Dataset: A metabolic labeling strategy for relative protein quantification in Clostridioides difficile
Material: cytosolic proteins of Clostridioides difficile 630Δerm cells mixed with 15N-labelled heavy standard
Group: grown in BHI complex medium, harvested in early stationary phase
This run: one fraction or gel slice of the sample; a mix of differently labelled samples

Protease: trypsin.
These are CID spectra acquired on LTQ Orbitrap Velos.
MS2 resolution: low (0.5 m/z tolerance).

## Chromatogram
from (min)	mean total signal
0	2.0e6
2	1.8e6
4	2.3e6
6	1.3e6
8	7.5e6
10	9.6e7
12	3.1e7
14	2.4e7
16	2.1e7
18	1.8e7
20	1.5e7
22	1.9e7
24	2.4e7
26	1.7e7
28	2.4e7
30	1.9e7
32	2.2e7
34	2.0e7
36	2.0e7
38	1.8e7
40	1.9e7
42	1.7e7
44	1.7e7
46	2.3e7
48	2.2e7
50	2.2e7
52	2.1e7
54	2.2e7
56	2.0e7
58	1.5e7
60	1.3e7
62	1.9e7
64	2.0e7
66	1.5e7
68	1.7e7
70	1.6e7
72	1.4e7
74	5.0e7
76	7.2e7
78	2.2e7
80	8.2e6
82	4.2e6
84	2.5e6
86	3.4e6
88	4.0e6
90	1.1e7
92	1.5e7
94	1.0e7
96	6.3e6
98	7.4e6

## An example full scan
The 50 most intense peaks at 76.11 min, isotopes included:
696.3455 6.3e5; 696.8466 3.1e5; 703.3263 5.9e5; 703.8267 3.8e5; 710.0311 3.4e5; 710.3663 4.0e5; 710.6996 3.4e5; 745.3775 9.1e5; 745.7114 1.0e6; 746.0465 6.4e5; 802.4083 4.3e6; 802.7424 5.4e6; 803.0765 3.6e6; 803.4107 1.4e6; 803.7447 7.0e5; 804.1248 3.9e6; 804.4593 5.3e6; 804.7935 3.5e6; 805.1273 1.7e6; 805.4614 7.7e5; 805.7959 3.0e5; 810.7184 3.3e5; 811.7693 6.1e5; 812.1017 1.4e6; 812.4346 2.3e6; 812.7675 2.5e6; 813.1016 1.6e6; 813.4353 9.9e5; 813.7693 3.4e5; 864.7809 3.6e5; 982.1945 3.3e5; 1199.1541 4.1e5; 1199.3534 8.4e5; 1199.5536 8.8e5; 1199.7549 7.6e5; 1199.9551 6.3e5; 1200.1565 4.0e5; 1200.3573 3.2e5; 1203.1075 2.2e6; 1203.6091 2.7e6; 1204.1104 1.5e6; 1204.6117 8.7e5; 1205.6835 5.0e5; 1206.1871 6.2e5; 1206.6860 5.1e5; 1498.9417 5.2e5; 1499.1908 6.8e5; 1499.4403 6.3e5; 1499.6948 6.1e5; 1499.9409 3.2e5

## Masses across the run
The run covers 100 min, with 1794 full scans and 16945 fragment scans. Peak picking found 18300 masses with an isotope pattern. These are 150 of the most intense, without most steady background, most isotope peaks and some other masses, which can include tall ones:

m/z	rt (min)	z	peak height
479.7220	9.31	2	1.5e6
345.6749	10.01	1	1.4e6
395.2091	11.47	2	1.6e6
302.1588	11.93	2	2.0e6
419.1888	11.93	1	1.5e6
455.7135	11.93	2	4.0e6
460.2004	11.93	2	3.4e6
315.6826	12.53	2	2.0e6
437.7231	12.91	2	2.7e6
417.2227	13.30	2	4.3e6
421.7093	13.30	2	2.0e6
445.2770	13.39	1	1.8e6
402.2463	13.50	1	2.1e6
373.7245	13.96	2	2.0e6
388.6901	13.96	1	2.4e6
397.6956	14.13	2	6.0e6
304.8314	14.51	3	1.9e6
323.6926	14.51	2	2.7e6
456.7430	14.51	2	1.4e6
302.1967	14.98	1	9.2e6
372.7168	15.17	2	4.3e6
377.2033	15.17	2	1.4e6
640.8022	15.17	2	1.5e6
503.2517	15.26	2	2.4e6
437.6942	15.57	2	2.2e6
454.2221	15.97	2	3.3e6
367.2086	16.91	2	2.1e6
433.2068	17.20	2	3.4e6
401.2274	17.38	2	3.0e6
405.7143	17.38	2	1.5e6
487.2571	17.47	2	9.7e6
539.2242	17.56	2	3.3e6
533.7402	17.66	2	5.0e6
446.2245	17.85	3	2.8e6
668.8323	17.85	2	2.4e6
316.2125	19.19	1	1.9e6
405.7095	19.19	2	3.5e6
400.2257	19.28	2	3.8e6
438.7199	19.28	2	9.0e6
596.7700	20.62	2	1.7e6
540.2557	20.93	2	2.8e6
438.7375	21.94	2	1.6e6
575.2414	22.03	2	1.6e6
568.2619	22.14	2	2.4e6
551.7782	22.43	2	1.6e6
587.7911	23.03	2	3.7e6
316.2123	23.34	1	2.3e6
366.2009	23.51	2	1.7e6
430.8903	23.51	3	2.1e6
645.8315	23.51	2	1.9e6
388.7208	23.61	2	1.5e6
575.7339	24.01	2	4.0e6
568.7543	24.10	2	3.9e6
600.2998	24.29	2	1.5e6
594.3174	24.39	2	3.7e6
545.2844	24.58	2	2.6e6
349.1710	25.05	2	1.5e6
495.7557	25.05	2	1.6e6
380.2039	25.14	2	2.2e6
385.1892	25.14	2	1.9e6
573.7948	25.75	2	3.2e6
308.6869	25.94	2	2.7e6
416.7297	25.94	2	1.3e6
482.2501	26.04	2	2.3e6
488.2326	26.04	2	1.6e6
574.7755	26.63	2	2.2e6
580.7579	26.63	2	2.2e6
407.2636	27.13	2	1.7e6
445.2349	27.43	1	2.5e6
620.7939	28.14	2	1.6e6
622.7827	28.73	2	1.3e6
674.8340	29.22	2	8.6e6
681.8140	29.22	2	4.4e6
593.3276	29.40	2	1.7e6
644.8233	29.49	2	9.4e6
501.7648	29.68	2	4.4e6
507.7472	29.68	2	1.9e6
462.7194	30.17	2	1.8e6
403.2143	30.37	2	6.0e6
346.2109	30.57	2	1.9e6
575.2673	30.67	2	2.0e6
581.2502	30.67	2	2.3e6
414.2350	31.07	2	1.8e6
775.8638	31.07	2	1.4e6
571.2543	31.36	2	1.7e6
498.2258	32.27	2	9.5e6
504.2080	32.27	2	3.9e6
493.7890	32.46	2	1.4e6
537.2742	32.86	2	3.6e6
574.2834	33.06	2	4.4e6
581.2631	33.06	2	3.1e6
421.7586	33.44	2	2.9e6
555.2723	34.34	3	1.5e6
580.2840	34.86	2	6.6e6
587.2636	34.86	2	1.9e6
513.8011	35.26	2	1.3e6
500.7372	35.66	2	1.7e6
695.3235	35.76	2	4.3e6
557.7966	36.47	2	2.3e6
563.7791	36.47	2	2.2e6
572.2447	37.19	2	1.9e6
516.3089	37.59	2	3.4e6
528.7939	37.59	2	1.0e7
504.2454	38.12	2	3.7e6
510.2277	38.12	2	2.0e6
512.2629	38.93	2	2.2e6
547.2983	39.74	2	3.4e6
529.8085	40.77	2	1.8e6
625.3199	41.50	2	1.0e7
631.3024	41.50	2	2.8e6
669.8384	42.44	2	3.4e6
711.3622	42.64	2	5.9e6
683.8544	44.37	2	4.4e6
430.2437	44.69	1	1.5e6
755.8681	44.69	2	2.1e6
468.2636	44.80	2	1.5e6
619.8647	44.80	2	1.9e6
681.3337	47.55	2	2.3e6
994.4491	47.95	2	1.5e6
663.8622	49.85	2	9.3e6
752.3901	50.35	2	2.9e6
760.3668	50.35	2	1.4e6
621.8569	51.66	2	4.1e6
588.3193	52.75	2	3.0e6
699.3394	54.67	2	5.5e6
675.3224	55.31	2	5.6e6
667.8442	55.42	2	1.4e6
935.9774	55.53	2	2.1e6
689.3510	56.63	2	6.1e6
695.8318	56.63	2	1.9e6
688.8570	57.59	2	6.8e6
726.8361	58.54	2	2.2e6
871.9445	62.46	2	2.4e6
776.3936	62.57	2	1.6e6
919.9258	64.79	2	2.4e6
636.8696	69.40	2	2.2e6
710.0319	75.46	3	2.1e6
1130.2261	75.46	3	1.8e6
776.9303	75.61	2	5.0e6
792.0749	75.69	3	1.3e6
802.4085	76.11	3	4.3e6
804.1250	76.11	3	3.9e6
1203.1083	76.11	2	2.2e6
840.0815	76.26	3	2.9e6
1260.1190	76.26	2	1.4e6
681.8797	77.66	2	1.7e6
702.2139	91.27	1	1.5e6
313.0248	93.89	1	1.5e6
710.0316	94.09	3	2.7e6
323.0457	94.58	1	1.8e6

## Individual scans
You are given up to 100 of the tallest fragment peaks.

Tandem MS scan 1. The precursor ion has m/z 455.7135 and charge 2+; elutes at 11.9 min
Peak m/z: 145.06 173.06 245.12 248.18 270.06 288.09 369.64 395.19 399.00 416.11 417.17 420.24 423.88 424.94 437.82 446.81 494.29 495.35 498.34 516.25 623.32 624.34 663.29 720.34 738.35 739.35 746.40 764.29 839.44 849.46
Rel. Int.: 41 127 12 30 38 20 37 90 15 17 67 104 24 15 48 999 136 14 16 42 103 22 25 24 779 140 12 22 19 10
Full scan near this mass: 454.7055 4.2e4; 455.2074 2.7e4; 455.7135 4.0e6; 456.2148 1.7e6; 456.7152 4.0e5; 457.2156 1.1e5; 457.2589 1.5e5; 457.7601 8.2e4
Best candidate: ATDEVM(ox)TK
P(correct): 0.99
From: Chaperone protein DnaK (dnaK, Q182E8)
Matched peaks: 446.81 is prec-H2O^2, 738.35 is y6, 739.35 is y6 isotope, 494.29 is y4, 173.06 is b2, 420.24 is y7^2, 623.32 is y5, 395.19 is y3, 417.17 is b4, 516.25 is b5, 145.06 is a2, 270.06 is b3-H2O, 369.64 is y6^2, 248.18 is y2, 663.29 is b6, 720.34 is y6-H2O, 764.29 is b7, 624.34 is y5 isotope, 288.09 is b3, 495.35 is y4 isotope

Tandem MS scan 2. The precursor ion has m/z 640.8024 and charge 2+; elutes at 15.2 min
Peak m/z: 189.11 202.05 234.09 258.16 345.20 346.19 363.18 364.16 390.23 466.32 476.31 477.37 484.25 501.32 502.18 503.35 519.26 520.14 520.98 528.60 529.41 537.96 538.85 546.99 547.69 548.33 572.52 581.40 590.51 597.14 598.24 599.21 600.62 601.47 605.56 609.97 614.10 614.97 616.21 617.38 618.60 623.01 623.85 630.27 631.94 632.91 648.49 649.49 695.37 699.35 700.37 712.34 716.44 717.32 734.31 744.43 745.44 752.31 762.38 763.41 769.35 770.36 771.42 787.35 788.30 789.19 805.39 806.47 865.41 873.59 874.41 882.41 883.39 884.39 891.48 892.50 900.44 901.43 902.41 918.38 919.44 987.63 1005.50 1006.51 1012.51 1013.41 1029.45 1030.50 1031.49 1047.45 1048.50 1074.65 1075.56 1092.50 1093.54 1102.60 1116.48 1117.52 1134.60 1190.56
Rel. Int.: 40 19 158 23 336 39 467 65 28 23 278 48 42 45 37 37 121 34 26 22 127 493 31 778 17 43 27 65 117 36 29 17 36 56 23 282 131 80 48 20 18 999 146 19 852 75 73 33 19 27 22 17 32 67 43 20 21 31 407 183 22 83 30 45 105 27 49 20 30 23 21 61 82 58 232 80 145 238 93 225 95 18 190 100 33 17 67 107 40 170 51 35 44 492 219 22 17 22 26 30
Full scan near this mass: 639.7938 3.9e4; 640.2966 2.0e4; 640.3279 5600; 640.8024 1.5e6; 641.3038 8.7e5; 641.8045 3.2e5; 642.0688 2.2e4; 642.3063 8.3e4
Best candidate: TSSNENTAIESK
P(correct): 0.99
From: Protein translocase subunit SecA 2 (secA2, Q183M9)
Matched peaks: 631.94 is prec-H2O^2, 546.99 is y10^2, 537.96 is y10-H2O^2, 1092.50 is y10, 363.18 is y3, 762.38 is y7, 345.20 is y3-H2O, 476.31 is y4, 901.43 is b9-NH3, 891.48 is y8, 918.38 is b9, 1093.54 is y10 isotope, 1005.50 is y9, 763.41 is y7 isotope, 1047.45 is b10, 234.09 is y2, 900.44 is b9-H2O, 519.26 is b5, 590.51 is y11^2, 1030.50 is b10-NH3, 788.30 is b8-NH3, 1006.51 is y9 isotope, 919.44 is b9 isotope, 902.41 is b9-NH3 isotope, 892.50 is y8 isotope, 648.49 is y6, 1029.45 is b10-H2O, 717.32 is b7-NH3, 364.16 is y3 isotope, 1048.50 is b10 isotope, 805.39 is b8, 477.37 is y4 isotope, 787.35 is b8-H2O, 501.32 is b5-H2O, 1075.56 is y10-NH3, 734.31 is b7, 1031.49 is b10-NH3 isotope, 189.11 is b2, 520.14 is b5 isotope, 649.49 is y6 isotope, 390.23 is b4, 789.19 is b8-NH3 isotope, 1134.60 is b11, 258.16 is b3-H2O, 1117.52 is b11-NH3, 745.44 is y7-NH3, 806.47 is b8 isotope, 1116.48 is b11-H2O

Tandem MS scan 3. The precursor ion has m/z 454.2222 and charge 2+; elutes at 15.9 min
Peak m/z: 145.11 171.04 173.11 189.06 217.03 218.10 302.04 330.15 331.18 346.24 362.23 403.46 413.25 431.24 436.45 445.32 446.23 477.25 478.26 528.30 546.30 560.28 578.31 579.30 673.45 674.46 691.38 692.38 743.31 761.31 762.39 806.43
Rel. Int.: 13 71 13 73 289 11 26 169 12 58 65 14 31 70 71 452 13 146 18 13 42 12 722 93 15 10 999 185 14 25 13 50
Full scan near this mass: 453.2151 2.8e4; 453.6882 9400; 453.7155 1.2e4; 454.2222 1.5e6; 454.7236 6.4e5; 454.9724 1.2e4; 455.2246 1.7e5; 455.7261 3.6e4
Best candidate: TDITDSQK
P(correct): 0.99
From: Cell wall binding protein cwp2 (cwp2, Q183M5)
Matched peaks: 691.38 is y6, 578.31 is y5, 445.32 is prec-H2O^2, 217.03 is b2, 692.38 is y6 isotope, 330.15 is b3, 477.25 is y4, 579.30 is y5 isotope, 189.06 is a2, 431.24 is b4, 362.23 is y3, 346.24 is y6^2, 806.43 is y7, 546.30 is b5, 413.25 is b4-H2O, 302.04 is a3, 761.31 is b7, 478.26 is y4 isotope, 743.31 is b7-H2O, 528.30 is b5-H2O, 762.39 is b7 isotope

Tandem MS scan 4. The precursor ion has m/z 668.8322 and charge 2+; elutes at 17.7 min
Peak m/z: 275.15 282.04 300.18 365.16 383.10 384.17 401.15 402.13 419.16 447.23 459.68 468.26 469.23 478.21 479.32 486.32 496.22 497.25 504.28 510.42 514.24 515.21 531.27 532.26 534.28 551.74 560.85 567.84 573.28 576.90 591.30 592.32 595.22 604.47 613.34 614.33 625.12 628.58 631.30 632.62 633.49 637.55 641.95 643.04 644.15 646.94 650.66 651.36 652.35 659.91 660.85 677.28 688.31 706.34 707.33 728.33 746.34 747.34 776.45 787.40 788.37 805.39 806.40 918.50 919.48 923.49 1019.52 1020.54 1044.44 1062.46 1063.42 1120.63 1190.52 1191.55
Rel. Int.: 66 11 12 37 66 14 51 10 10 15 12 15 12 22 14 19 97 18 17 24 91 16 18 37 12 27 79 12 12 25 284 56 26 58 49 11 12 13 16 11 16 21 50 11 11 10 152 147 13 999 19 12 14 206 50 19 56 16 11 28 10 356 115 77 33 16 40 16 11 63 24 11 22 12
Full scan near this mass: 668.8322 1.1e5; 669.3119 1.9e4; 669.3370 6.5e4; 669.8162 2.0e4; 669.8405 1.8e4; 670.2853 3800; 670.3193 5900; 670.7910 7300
Best candidate: ESTTIVDGSGDKK
P(correct): 0.99
From: Chaperonin GroEL (groEL, Q18CT5)
Matched peaks: 659.91 is prec-H2O^2, 805.39 is y8, 591.30 is y6, 706.34 is y7, 806.40 is y8 isotope, 514.24 is b5-H2O, 560.85 is y11^2, 918.50 is y9, 275.15 is y2, 1062.46 is b11, 604.47 is y12^2, 746.34 is b7, 592.32 is y6 isotope, 401.15 is b4-H2O, 707.33 is y7 isotope, 613.34 is b6-H2O, 1019.52 is y10, 532.26 is b5, 787.40 is y8-H2O, 551.74 is y11-H2O^2, 510.42 is y10^2, 1063.42 is b11 isotope, 1190.52 is b12, 747.34 is b7 isotope, 1020.54 is y10 isotope, 515.21 is b5-H2O isotope, 1191.55 is b12 isotope, 614.33 is b6-H2O isotope, 402.13 is b4-H2O isotope

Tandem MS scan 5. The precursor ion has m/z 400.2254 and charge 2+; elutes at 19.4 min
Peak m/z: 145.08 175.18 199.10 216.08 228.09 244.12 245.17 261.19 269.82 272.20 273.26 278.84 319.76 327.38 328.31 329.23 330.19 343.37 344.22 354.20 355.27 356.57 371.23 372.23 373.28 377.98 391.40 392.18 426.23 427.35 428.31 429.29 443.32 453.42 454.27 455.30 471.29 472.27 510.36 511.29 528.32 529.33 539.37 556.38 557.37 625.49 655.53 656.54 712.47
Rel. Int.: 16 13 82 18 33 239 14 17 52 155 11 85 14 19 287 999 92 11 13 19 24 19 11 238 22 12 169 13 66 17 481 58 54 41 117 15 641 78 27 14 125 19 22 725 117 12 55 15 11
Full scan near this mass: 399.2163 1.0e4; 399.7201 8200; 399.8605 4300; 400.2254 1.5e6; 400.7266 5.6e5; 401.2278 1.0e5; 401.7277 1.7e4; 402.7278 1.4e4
Best candidate: SGVQVGPR
P(correct): 0.99
From: Formate acetyltransferase (plfB, Q189V5)
Matched peaks: 329.23 is y3, 556.38 is y5, 471.29 is b5, 428.31 is y4, 328.31 is y6^2, 244.12 is b3, 372.23 is b4, 391.40 is prec-H2O^2, 272.20 is y2, 528.32 is b6, 557.37 is y5 isotope, 454.27 is b5-NH3, 278.84 is y5^2, 472.27 is b5 isotope, 429.29 is y4 isotope, 655.53 is y6, 443.32 is a5, 453.42 is b5-H2O, 510.36 is b6-H2O, 355.27 is b4-NH3, 373.28 is b4 isotope, 539.37 is y5-NH3, 529.33 is b6 isotope, 455.30 is b5-NH3 isotope, 656.54 is y6 isotope

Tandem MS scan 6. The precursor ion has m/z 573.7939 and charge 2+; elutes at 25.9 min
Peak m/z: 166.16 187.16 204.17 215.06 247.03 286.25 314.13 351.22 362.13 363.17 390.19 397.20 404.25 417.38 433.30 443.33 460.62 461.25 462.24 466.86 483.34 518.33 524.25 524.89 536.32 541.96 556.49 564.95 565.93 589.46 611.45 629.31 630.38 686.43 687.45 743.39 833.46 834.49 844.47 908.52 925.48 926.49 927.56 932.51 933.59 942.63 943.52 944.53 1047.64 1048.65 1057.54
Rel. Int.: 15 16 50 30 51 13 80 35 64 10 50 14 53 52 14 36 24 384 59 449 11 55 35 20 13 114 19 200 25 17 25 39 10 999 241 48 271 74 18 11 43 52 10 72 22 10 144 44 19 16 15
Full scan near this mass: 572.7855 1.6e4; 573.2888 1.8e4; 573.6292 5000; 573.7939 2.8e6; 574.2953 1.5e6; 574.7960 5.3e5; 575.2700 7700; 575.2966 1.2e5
Best candidate: VDVM(ox)PANTVKG
P(correct): 0.99
From: Pyruvate:ferredoxin oxidoreductase (pfo, Q183B6)
Matched peaks: 686.43 is y7, 466.86 is y9^2, 461.25 is b4, 833.46 is y8, 687.45 is y7 isotope, 564.95 is prec-H2O^2, 943.52 is b9, 314.13 is b3, 834.49 is y8 isotope, 932.51 is y9, 462.24 is b4 isotope, 518.33 is y5, 404.25 is y4, 417.38 is y8^2, 926.49 is b9-NH3, 204.17 is y2, 743.39 is b7, 944.53 is b9 isotope, 925.48 is b9-H2O, 629.31 is b6, 443.33 is b4-H2O, 524.25 is y10^2, 215.06 is b2, 611.45 is b6-H2O, 933.59 is y9 isotope, 844.47 is b8, 927.56 is b9-NH3 isotope, 630.38 is b6 isotope

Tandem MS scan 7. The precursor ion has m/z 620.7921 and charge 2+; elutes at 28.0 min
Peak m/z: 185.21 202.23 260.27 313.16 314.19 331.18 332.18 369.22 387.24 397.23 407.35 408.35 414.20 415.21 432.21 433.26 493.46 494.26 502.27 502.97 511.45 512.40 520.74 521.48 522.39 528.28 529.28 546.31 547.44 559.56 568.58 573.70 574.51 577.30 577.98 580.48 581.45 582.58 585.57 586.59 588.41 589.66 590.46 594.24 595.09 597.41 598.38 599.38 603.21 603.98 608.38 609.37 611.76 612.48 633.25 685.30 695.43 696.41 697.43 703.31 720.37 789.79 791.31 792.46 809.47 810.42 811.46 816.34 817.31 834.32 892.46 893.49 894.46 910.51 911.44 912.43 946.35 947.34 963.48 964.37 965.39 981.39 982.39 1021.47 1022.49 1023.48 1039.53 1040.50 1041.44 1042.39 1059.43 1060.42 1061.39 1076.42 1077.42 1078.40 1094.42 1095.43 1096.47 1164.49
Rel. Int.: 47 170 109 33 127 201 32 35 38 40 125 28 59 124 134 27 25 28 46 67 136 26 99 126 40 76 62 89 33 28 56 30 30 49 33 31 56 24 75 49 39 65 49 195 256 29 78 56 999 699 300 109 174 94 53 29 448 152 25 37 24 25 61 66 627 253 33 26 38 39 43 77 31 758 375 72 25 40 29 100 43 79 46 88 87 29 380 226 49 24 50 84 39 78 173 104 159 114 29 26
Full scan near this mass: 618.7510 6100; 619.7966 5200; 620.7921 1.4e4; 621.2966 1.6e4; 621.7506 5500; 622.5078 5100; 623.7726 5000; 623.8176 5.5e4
Best candidate: SNETNSSNFIK
P(correct): 0.99
From: Glutamine--tRNA ligase (glnS, Q188C8)
Matched peaks: 910.51 is y8, 809.47 is y7, 695.43 is y6, 1039.53 is y9, 911.44 is y8 isotope, 608.38 is y5, 810.42 is y7 isotope, 1040.50 is y9 isotope, 331.18 is b3, 611.76 is prec-H2O^2, 1077.42 is b10-NH3, 202.23 is b2, 1094.42 is b10, 696.41 is y6 isotope, 511.45 is y9-H2O^2, 432.21 is b4, 314.19 is b3-NH3, 521.48 is y4, 407.35 is y3, 415.21 is b4-NH3, 1095.43 is b10 isotope, 609.37 is y5 isotope, 260.27 is y2, 1078.40 is b10-NH3 isotope, 964.37 is b9-NH3, 546.31 is b5, 1021.47 is y9-H2O, 981.39 is b9, 1076.42 is b10-H2O, 893.49 is y8-NH3, 528.28 is b5-H2O, 792.46 is y7-NH3, 414.20 is b4-H2O, 633.25 is b6, 982.39 is b9 isotope, 892.46 is y8-H2O, 965.39 is b9-NH3 isotope, 522.39 is y4 isotope, 834.32 is b8, 817.31 is b8-NH3, 703.31 is b7-NH3, 547.44 is b5 isotope, 313.16 is b3-H2O, 894.46 is y8-NH3 isotope, 963.48 is b9-H2O, 408.35 is y3 isotope, 433.26 is b4 isotope, 816.34 is b8-H2O, 720.37 is b7

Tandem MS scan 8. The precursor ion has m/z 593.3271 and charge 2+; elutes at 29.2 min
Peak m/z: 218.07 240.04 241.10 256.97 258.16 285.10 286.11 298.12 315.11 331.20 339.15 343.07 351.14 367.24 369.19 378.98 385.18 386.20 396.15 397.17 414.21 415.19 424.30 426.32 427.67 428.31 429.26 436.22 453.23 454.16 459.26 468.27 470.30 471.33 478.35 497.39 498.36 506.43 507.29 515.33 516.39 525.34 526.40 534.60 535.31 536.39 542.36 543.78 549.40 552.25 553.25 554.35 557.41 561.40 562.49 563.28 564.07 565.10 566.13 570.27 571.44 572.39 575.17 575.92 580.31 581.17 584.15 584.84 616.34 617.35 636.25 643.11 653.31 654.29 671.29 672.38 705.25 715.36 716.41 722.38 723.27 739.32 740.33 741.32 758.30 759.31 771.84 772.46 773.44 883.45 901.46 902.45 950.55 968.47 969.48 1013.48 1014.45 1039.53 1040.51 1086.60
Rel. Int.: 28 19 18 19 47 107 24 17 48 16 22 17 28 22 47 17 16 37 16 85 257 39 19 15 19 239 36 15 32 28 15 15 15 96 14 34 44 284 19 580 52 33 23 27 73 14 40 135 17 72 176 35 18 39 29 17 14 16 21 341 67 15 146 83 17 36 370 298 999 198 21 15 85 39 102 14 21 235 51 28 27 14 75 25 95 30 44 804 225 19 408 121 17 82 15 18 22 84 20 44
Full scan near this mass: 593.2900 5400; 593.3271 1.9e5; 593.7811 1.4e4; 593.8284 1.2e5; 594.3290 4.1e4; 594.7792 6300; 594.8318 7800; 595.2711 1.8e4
Best candidate: VGQEGVTSPIAK
P(correct): 0.99
From: Aspartate--tRNA ligase (aspS, Q183H4)
Matched peaks: 616.34 is y6, 772.46 is y8, 515.33 is y5, 901.46 is y9, 584.15 is prec-H2O^2, 570.27 is b6, 506.43 is y10-H2O^2, 414.21 is b4, 428.31 is y4, 715.36 is y7, 773.44 is y8 isotope, 617.35 is y6 isotope, 553.25 is b6-NH3, 543.78 is y11^2, 902.45 is y9 isotope, 285.10 is b3, 671.29 is b7, 471.33 is b5, 758.30 is b8, 397.17 is b4-NH3, 653.31 is b7-H2O, 1039.53 is b11, 968.47 is b10, 740.33 is b8-H2O, 552.25 is b6-H2O, 571.44 is b6 isotope, 516.39 is y5 isotope, 716.41 is y7 isotope, 1086.60 is y11, 498.36 is y5-NH3, 415.19 is b4 isotope, 386.20 is a4, 429.26 is y4 isotope, 554.35 is b6-NH3 isotope, 497.39 is y5-H2O, 453.23 is b5-H2O, 759.31 is b8 isotope, 218.07 is y2, 1040.51 is b11 isotope, 969.48 is b10 isotope, 672.38 is b7 isotope

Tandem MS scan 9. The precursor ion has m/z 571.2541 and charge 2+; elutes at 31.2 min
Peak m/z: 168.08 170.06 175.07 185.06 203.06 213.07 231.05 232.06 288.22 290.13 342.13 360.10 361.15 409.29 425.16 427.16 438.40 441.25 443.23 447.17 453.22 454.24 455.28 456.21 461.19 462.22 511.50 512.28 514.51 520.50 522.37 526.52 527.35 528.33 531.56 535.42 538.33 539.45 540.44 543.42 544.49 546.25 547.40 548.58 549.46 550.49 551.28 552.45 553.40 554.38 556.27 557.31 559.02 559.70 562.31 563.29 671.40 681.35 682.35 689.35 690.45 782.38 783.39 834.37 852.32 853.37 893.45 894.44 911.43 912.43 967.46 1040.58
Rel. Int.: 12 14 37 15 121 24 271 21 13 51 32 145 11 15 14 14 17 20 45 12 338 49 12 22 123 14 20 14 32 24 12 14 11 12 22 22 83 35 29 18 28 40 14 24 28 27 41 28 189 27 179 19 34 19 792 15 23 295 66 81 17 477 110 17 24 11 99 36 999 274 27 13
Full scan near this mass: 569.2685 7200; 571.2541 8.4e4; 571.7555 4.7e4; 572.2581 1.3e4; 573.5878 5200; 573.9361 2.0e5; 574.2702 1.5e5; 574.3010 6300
Best candidate: TEETLDYDR
P(correct): 0.99
From: Pyruvate kinase (pyk, Q180P2)
Matched peaks: 911.43 is y7, 562.31 is prec-H2O^2, 782.38 is y6, 453.22 is y3, 681.35 is y5, 912.43 is y7 isotope, 231.05 is b2, 556.27 is b5-H2O, 360.10 is b3, 461.19 is b4, 203.06 is a2, 783.39 is y6 isotope, 893.45 is y7-H2O, 689.35 is b6, 682.35 is y5 isotope, 290.13 is y2, 454.24 is y3 isotope, 443.23 is b4-H2O, 551.28 is y4-NH3, 546.25 is a5, 175.07 is y1, 342.13 is b3-H2O, 967.46 is b8, 852.32 is b7, 213.07 is b2-H2O, 671.40 is b6-H2O, 456.21 is y7^2, 557.31 is b5-H2O isotope, 690.45 is b6 isotope, 462.22 is b4 isotope, 361.15 is b3 isotope, 853.37 is b7 isotope

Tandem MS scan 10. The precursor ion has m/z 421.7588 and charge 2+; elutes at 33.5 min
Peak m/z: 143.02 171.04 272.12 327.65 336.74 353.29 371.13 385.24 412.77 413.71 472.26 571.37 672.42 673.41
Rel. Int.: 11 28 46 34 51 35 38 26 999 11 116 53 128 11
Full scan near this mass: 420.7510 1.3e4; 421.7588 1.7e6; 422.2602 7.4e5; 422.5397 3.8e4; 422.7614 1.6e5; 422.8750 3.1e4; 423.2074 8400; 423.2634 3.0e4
Best candidate: VATVSLPR
P(correct): 0.99
From: Trypsin (P00761, Sus scrofa), a common contaminant
Matched peaks: 412.77 is prec-H2O^2, 672.42 is y6, 472.26 is y4, 336.74 is y6^2, 371.13 is b4, 353.29 is b4-H2O, 327.65 is y6-H2O^2, 171.04 is b2, 385.24 is y3, 673.41 is y6 isotope, 143.02 is a2

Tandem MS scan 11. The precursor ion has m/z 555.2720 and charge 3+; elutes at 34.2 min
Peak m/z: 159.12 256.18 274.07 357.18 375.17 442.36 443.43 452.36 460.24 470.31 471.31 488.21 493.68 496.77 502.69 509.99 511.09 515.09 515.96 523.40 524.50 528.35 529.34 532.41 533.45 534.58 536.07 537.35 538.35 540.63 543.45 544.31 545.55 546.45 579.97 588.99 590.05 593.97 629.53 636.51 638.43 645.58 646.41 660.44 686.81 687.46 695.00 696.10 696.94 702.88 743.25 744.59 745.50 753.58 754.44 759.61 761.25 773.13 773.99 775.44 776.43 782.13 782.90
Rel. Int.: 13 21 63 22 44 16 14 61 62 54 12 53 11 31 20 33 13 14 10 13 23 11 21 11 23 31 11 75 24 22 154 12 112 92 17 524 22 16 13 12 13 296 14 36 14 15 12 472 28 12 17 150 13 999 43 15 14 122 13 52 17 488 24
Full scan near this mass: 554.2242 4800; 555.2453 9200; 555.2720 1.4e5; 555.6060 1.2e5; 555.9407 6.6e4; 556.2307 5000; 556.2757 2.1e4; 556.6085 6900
Best candidate: TGDTISADKDAEALEK
P(correct): 0.99
From: Elongation factor G (EF-G) (fusA1, Q18CA6)
Matched peaks: 753.58 is y14^2, 588.99 is y11^2, 782.13 is y15^2, 696.10 is y13^2, 645.58 is y12^2, 744.59 is y14-H2O^2, 773.13 is y15-H2O^2, 545.55 is y10^2, 274.07 is b3, 460.24 is y4, 452.36 is y8^2, 488.21 is b5, 775.44 is y7, 375.17 is b4, 660.44 is y6, 357.18 is b4-H2O, 776.43 is y7 isotope

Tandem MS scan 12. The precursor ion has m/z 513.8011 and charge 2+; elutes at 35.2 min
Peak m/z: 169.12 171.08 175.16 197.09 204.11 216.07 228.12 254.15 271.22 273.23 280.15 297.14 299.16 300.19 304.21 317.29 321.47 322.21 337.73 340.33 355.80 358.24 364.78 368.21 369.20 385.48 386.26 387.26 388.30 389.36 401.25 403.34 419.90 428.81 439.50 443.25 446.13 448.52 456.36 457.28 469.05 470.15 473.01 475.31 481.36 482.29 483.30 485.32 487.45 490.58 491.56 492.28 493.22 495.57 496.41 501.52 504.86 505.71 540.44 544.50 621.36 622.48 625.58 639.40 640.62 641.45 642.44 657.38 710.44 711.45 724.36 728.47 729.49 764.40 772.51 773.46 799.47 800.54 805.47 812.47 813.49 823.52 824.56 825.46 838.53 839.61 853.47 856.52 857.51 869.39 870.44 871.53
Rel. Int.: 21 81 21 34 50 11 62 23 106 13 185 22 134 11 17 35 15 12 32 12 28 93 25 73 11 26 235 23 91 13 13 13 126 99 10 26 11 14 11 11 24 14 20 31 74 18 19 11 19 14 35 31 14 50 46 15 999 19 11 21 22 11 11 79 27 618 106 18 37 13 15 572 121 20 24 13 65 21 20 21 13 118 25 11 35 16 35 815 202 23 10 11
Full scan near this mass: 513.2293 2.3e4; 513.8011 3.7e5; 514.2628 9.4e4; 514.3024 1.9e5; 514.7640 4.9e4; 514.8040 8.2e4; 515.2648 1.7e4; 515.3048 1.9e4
Best candidate: GIGASPGVALGK
P(correct): 0.99
From: Phosphoenolpyruvate-protein phosphotransferase (ptsI, Q183J1)
Matched peaks: 504.86 is prec-H2O^2, 856.52 is y10, 641.45 is y7, 728.47 is y8, 386.26 is b5, 857.51 is y10 isotope, 299.16 is b4, 419.90 is y10-H2O^2, 729.49 is y8 isotope, 823.52 is b10, 271.22 is a4, 642.44 is y7 isotope, 428.81 is y10^2, 358.24 is a5, 388.30 is y4, 171.08 is b2, 639.40 is b8, 368.21 is b5-H2O, 799.47 is y9, 228.12 is b3, 204.11 is y2, 317.29 is y3, 838.53 is y10-H2O, 824.56 is b10 isotope, 364.78 is y8^2, 387.26 is b5 isotope, 621.36 is b8-H2O, 544.50 is y6, 800.54 is y9 isotope, 805.47 is b10-H2O, 839.61 is y10-H2O isotope, 389.36 is y4 isotope, 369.20 is b5-H2O isotope, 622.48 is b8-H2O isotope

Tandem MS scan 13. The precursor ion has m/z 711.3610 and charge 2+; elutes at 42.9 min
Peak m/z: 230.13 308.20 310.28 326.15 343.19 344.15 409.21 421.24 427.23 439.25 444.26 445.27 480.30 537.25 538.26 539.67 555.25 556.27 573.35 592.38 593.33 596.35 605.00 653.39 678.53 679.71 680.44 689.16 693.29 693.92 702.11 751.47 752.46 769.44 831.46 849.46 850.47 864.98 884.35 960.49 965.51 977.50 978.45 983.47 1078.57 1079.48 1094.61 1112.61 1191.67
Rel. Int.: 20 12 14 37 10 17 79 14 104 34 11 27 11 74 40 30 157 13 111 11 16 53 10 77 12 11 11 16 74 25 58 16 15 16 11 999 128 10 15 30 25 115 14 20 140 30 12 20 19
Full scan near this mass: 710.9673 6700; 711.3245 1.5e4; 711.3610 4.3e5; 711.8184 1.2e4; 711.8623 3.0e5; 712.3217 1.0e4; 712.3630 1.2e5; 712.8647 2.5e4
Best candidate: ETITQPVDVEYK
P(correct): 0.99
From: Elongation factor G (fusA, Q18CF4)
Matched peaks: 849.46 is y7, 555.25 is b5-H2O, 1078.57 is y9, 850.47 is y7 isotope, 977.50 is y8, 573.35 is b5, 427.23 is b4-H2O, 596.35 is y10^2, 326.15 is b3-H2O, 439.25 is y3, 539.67 is y9^2, 960.49 is y8-NH3, 1079.48 is y9 isotope, 445.27 is b4, 965.51 is b9-H2O, 1112.61 is b10, 769.44 is b7, 978.45 is y8 isotope

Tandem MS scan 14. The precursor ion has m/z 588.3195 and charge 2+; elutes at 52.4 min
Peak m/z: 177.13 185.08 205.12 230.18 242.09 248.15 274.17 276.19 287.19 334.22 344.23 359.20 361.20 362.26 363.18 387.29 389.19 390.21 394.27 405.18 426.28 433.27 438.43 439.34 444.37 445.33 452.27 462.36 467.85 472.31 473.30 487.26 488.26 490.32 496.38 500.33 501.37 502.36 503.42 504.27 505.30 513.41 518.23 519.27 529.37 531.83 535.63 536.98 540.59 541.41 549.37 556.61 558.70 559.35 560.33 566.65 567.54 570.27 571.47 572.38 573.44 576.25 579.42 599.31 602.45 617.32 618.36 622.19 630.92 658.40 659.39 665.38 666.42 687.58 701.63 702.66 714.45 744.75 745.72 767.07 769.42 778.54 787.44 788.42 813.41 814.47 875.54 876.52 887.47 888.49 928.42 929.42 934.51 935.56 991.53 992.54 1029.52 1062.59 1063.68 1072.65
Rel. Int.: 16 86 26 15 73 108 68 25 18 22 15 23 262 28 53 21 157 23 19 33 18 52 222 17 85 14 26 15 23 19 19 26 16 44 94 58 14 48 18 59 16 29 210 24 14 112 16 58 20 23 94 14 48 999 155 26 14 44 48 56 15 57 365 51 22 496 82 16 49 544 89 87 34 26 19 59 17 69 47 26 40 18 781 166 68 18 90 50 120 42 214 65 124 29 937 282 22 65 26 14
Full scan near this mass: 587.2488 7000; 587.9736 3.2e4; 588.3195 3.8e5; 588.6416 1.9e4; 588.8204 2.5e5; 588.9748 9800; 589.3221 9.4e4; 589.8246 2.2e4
Best candidate: LAGFEVPVDTK
P(correct): 0.99
From: Aldehyde-alcohol dehydrogenase (adhE_1, A0AB74Q8D4)
Matched peaks: 559.35 is y5, 991.53 is y9, 787.44 is y7, 658.40 is y6, 617.32 is b6, 579.42 is prec-H2O^2, 992.54 is y9 isotope, 361.20 is a4, 928.42 is b9, 518.23 is b5, 788.42 is y7 isotope, 389.19 is b4, 560.33 is y5 isotope, 934.51 is y8, 531.83 is y10^2, 248.15 is y2, 496.38 is y9^2, 659.39 is y6 isotope, 185.08 is b2, 618.36 is b6 isotope, 242.09 is b3, 813.41 is b8, 929.42 is b9 isotope, 1062.59 is y10, 500.33 is b5-H2O, 363.18 is y3, 599.31 is b6-H2O, 769.42 is y7-H2O, 935.56 is y8 isotope, 1063.68 is y10 isotope, 519.27 is b5 isotope, 390.21 is b4 isotope, 1029.52 is b10, 814.47 is b8 isotope, 501.37 is b5-H2O isotope

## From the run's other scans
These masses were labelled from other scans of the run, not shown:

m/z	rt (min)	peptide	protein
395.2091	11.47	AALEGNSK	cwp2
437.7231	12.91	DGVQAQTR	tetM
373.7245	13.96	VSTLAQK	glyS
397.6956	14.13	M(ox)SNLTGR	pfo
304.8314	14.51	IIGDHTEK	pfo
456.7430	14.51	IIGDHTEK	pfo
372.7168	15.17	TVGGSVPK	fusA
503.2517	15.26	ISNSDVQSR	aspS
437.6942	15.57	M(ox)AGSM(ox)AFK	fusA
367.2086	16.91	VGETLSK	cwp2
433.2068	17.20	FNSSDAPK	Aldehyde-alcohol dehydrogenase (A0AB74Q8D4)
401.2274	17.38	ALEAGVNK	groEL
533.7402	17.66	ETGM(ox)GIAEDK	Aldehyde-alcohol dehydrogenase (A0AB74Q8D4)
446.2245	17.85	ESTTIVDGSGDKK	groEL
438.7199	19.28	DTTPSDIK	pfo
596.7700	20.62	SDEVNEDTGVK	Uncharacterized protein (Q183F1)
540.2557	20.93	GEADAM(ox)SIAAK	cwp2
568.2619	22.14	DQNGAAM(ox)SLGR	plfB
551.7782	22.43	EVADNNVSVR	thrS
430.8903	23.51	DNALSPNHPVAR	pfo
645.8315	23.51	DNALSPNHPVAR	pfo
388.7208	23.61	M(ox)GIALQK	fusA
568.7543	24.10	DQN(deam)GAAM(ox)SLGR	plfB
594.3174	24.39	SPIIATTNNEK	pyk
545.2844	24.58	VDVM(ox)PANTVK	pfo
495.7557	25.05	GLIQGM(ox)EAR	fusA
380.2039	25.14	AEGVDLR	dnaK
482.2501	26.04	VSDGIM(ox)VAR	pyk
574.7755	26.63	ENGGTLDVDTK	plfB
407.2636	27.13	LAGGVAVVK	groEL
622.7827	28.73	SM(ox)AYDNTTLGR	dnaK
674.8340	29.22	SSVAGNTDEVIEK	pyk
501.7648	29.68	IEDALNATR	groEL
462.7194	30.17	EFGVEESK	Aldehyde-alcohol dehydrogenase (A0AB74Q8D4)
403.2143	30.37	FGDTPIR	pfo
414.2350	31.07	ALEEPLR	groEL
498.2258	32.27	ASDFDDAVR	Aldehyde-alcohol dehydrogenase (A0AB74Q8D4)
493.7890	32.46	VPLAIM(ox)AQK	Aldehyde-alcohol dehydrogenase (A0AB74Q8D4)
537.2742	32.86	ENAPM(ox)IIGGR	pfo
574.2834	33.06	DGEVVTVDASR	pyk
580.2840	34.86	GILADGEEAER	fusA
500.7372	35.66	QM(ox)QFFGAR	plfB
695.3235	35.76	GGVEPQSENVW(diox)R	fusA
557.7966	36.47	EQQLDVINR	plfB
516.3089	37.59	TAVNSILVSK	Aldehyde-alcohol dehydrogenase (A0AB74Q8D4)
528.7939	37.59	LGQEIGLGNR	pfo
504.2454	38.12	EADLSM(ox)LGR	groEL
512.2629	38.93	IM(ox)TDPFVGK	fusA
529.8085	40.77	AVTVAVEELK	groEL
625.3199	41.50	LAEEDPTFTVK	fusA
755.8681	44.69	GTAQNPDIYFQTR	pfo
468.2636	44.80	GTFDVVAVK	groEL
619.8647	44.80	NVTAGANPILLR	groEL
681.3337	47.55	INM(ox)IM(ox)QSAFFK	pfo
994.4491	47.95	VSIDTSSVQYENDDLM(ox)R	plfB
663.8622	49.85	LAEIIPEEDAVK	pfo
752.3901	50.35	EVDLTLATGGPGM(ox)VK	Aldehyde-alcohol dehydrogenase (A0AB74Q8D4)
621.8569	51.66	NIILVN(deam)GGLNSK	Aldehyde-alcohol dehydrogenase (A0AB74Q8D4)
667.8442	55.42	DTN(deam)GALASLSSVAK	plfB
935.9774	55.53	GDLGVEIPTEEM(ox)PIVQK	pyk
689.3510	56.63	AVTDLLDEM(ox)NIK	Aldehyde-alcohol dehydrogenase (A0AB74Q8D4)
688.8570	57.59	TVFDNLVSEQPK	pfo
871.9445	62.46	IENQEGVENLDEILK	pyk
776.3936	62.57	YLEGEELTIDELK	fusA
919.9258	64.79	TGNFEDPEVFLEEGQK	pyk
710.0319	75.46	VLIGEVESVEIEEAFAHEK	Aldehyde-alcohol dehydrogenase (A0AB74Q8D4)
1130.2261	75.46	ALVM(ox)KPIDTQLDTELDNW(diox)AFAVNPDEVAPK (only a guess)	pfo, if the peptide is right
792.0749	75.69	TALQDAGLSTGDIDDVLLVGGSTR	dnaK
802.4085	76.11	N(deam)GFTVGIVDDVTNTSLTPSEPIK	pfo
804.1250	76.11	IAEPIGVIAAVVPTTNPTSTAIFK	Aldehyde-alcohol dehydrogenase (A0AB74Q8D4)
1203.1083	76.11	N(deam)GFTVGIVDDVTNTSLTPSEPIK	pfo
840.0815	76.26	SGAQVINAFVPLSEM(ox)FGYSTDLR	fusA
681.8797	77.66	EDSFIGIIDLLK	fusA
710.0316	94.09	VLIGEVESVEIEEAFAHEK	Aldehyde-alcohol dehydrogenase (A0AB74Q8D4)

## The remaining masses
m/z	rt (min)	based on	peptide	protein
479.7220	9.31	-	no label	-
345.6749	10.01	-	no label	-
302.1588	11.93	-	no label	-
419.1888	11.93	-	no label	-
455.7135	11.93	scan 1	ATDEVM(ox)TK	dnaK
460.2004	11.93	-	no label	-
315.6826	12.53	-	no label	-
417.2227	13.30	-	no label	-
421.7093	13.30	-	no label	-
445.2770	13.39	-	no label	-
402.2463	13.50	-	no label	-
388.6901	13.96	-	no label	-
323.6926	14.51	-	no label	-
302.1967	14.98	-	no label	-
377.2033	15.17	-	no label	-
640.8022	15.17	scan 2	TSSNENTAIESK	secA2
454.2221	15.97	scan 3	TDITDSQK	cwp2
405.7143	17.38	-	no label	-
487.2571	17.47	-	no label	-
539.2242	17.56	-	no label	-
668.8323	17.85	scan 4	ESTTIVDGSGDKK	groEL
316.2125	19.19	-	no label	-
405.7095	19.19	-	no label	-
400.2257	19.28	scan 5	SGVQVGPR	plfB
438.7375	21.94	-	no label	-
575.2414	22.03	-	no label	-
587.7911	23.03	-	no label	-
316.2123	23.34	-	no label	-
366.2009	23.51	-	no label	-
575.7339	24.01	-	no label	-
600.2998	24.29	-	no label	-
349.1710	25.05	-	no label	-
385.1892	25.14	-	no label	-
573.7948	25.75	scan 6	VDVM(ox)PANTVKG	pfo
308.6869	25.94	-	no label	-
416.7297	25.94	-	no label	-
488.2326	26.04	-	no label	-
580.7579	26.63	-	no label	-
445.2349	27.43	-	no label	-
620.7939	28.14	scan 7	SNETNSSNFIK	glnS
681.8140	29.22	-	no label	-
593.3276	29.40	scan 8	VGQEGVTSPIAK	aspS
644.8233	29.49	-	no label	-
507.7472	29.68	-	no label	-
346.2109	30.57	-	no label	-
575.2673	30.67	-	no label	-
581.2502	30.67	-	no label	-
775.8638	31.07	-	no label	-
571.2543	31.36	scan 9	TEETLDYDR	pyk
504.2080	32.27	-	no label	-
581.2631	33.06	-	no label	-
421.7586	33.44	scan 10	VATVSLPR	Trypsin (P00761) of Sus scrofa, a contaminant
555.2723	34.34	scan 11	TGDTISADKDAEALEK	fusA1
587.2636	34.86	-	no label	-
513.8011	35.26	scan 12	GIGASPGVALGK	ptsI
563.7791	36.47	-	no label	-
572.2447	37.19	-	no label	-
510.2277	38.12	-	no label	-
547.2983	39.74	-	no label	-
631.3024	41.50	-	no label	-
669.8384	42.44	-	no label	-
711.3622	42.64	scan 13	ETITQPVDVEYK	fusA
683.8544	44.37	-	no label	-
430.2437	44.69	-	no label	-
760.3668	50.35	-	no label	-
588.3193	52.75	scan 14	LAGFEVPVDTK	Aldehyde-alcohol dehydrogenase (A0AB74Q8D4)
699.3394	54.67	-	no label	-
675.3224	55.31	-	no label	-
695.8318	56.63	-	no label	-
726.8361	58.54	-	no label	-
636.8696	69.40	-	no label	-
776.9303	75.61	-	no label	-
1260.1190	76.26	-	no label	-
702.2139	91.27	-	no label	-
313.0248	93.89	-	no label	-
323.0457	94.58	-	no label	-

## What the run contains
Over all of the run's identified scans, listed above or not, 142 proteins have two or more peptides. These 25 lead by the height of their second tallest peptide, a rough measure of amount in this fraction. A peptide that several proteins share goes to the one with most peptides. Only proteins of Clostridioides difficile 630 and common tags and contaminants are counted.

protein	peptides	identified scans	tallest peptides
Pyruvate:ferredoxin oxidoreductase (pfo, Q183B6)	51	229	1.0e7 9.3e6 9.0e6
Elongation factor G (fusA, Q18CF4)	39	204	1.0e7 6.6e6 5.9e6
Aldehyde-alcohol dehydrogenase (adhE_1, A0AB74Q8D4)	53	288	9.5e6 6.1e6 5.0e6
Pyruvate kinase (pyk, Q180P2)	26	84	8.6e6 4.4e6 3.7e6
Formate acetyltransferase (plfB, Q189V5)	36	146	3.9e6 3.8e6 2.3e6
Chaperonin GroEL (groEL, Q18CT5)	41	165	4.4e6 3.7e6 3.0e6
Cell wall binding protein cwp2 (cwp2, Q183M5)	42	84	3.3e6 2.8e6 2.1e6
Chaperone protein DnaK (dnaK, Q182E8)	41	158	4.0e6 2.2e6 1.3e6
Aspartate--tRNA ligase (aspS, Q183H4)	20	34	2.4e6 1.7e6 8.6e5
Threonine--tRNA ligase (thrS, Q189B8)	22	40	1.6e6 1.2e6 8.2e5
Tetracycline resistance protein Tn5397 (tetM, Q188V1)	23	57	2.7e6 1.1e6 7.2e5
Glycine--tRNA ligase beta subunit (glyS, Q182B8)	28	58	2.0e6 1.0e6 9.1e5
Phosphatase (CD630_25610, Q182P9)	23	32	1.1e6 1.0e6 7.5e5
Trypsin (P00761, Sus scrofa), a common contaminant	5	16	2.9e6 9.7e5 2.4e5
Polyribonucleotide nucleotidyltransferase (pnp, Q18BI4)	25	51	9.6e5 9.5e5 3.8e5
Elongation factor G (EF-G) (fusA1, Q18CA6)	24	40	1.5e6 9.2e5 3.7e5
Glutamine--tRNA ligase (glnS, Q188C8)	23	52	1.6e6 7.0e5 5.5e5
Protein translocase subunit SecA 2 (secA2, Q183M9)	28	45	1.5e6 6.7e5 2.9e5
DNA gyrase subunit A (gyrA, Q18C90)	27	39	8.2e5 6.7e5 5.1e5
Heat shock protein 90 (Heat shock protein HtpG)(High temperature protein G) (htpG, Q18D10)	29	83	1.1e6 6.6e5 4.2e5
Phosphoenolpyruvate-protein phosphotransferase (ptsI, Q183J1)	26	47	1.3e6 6.1e5 6.0e5
Glycosyltransferase (CD630_02400, Q18CX6)	17	20	7.8e5 5.8e5 2.8e5
Glutamine--fructose-6-phosphate aminotransferase [isomerizing] (glmS, Q18CK9)	25	49	9.9e5 5.7e5 4.4e5
Cell surface protein cwp84 (cwp84, Q183M1)	18	41	8.9e5 5.4e5 3.7e5
Oxidative stress glutamate synthase (CD630_08280, Q18A21)	10	15	6.2e5 5.3e5 3.5e5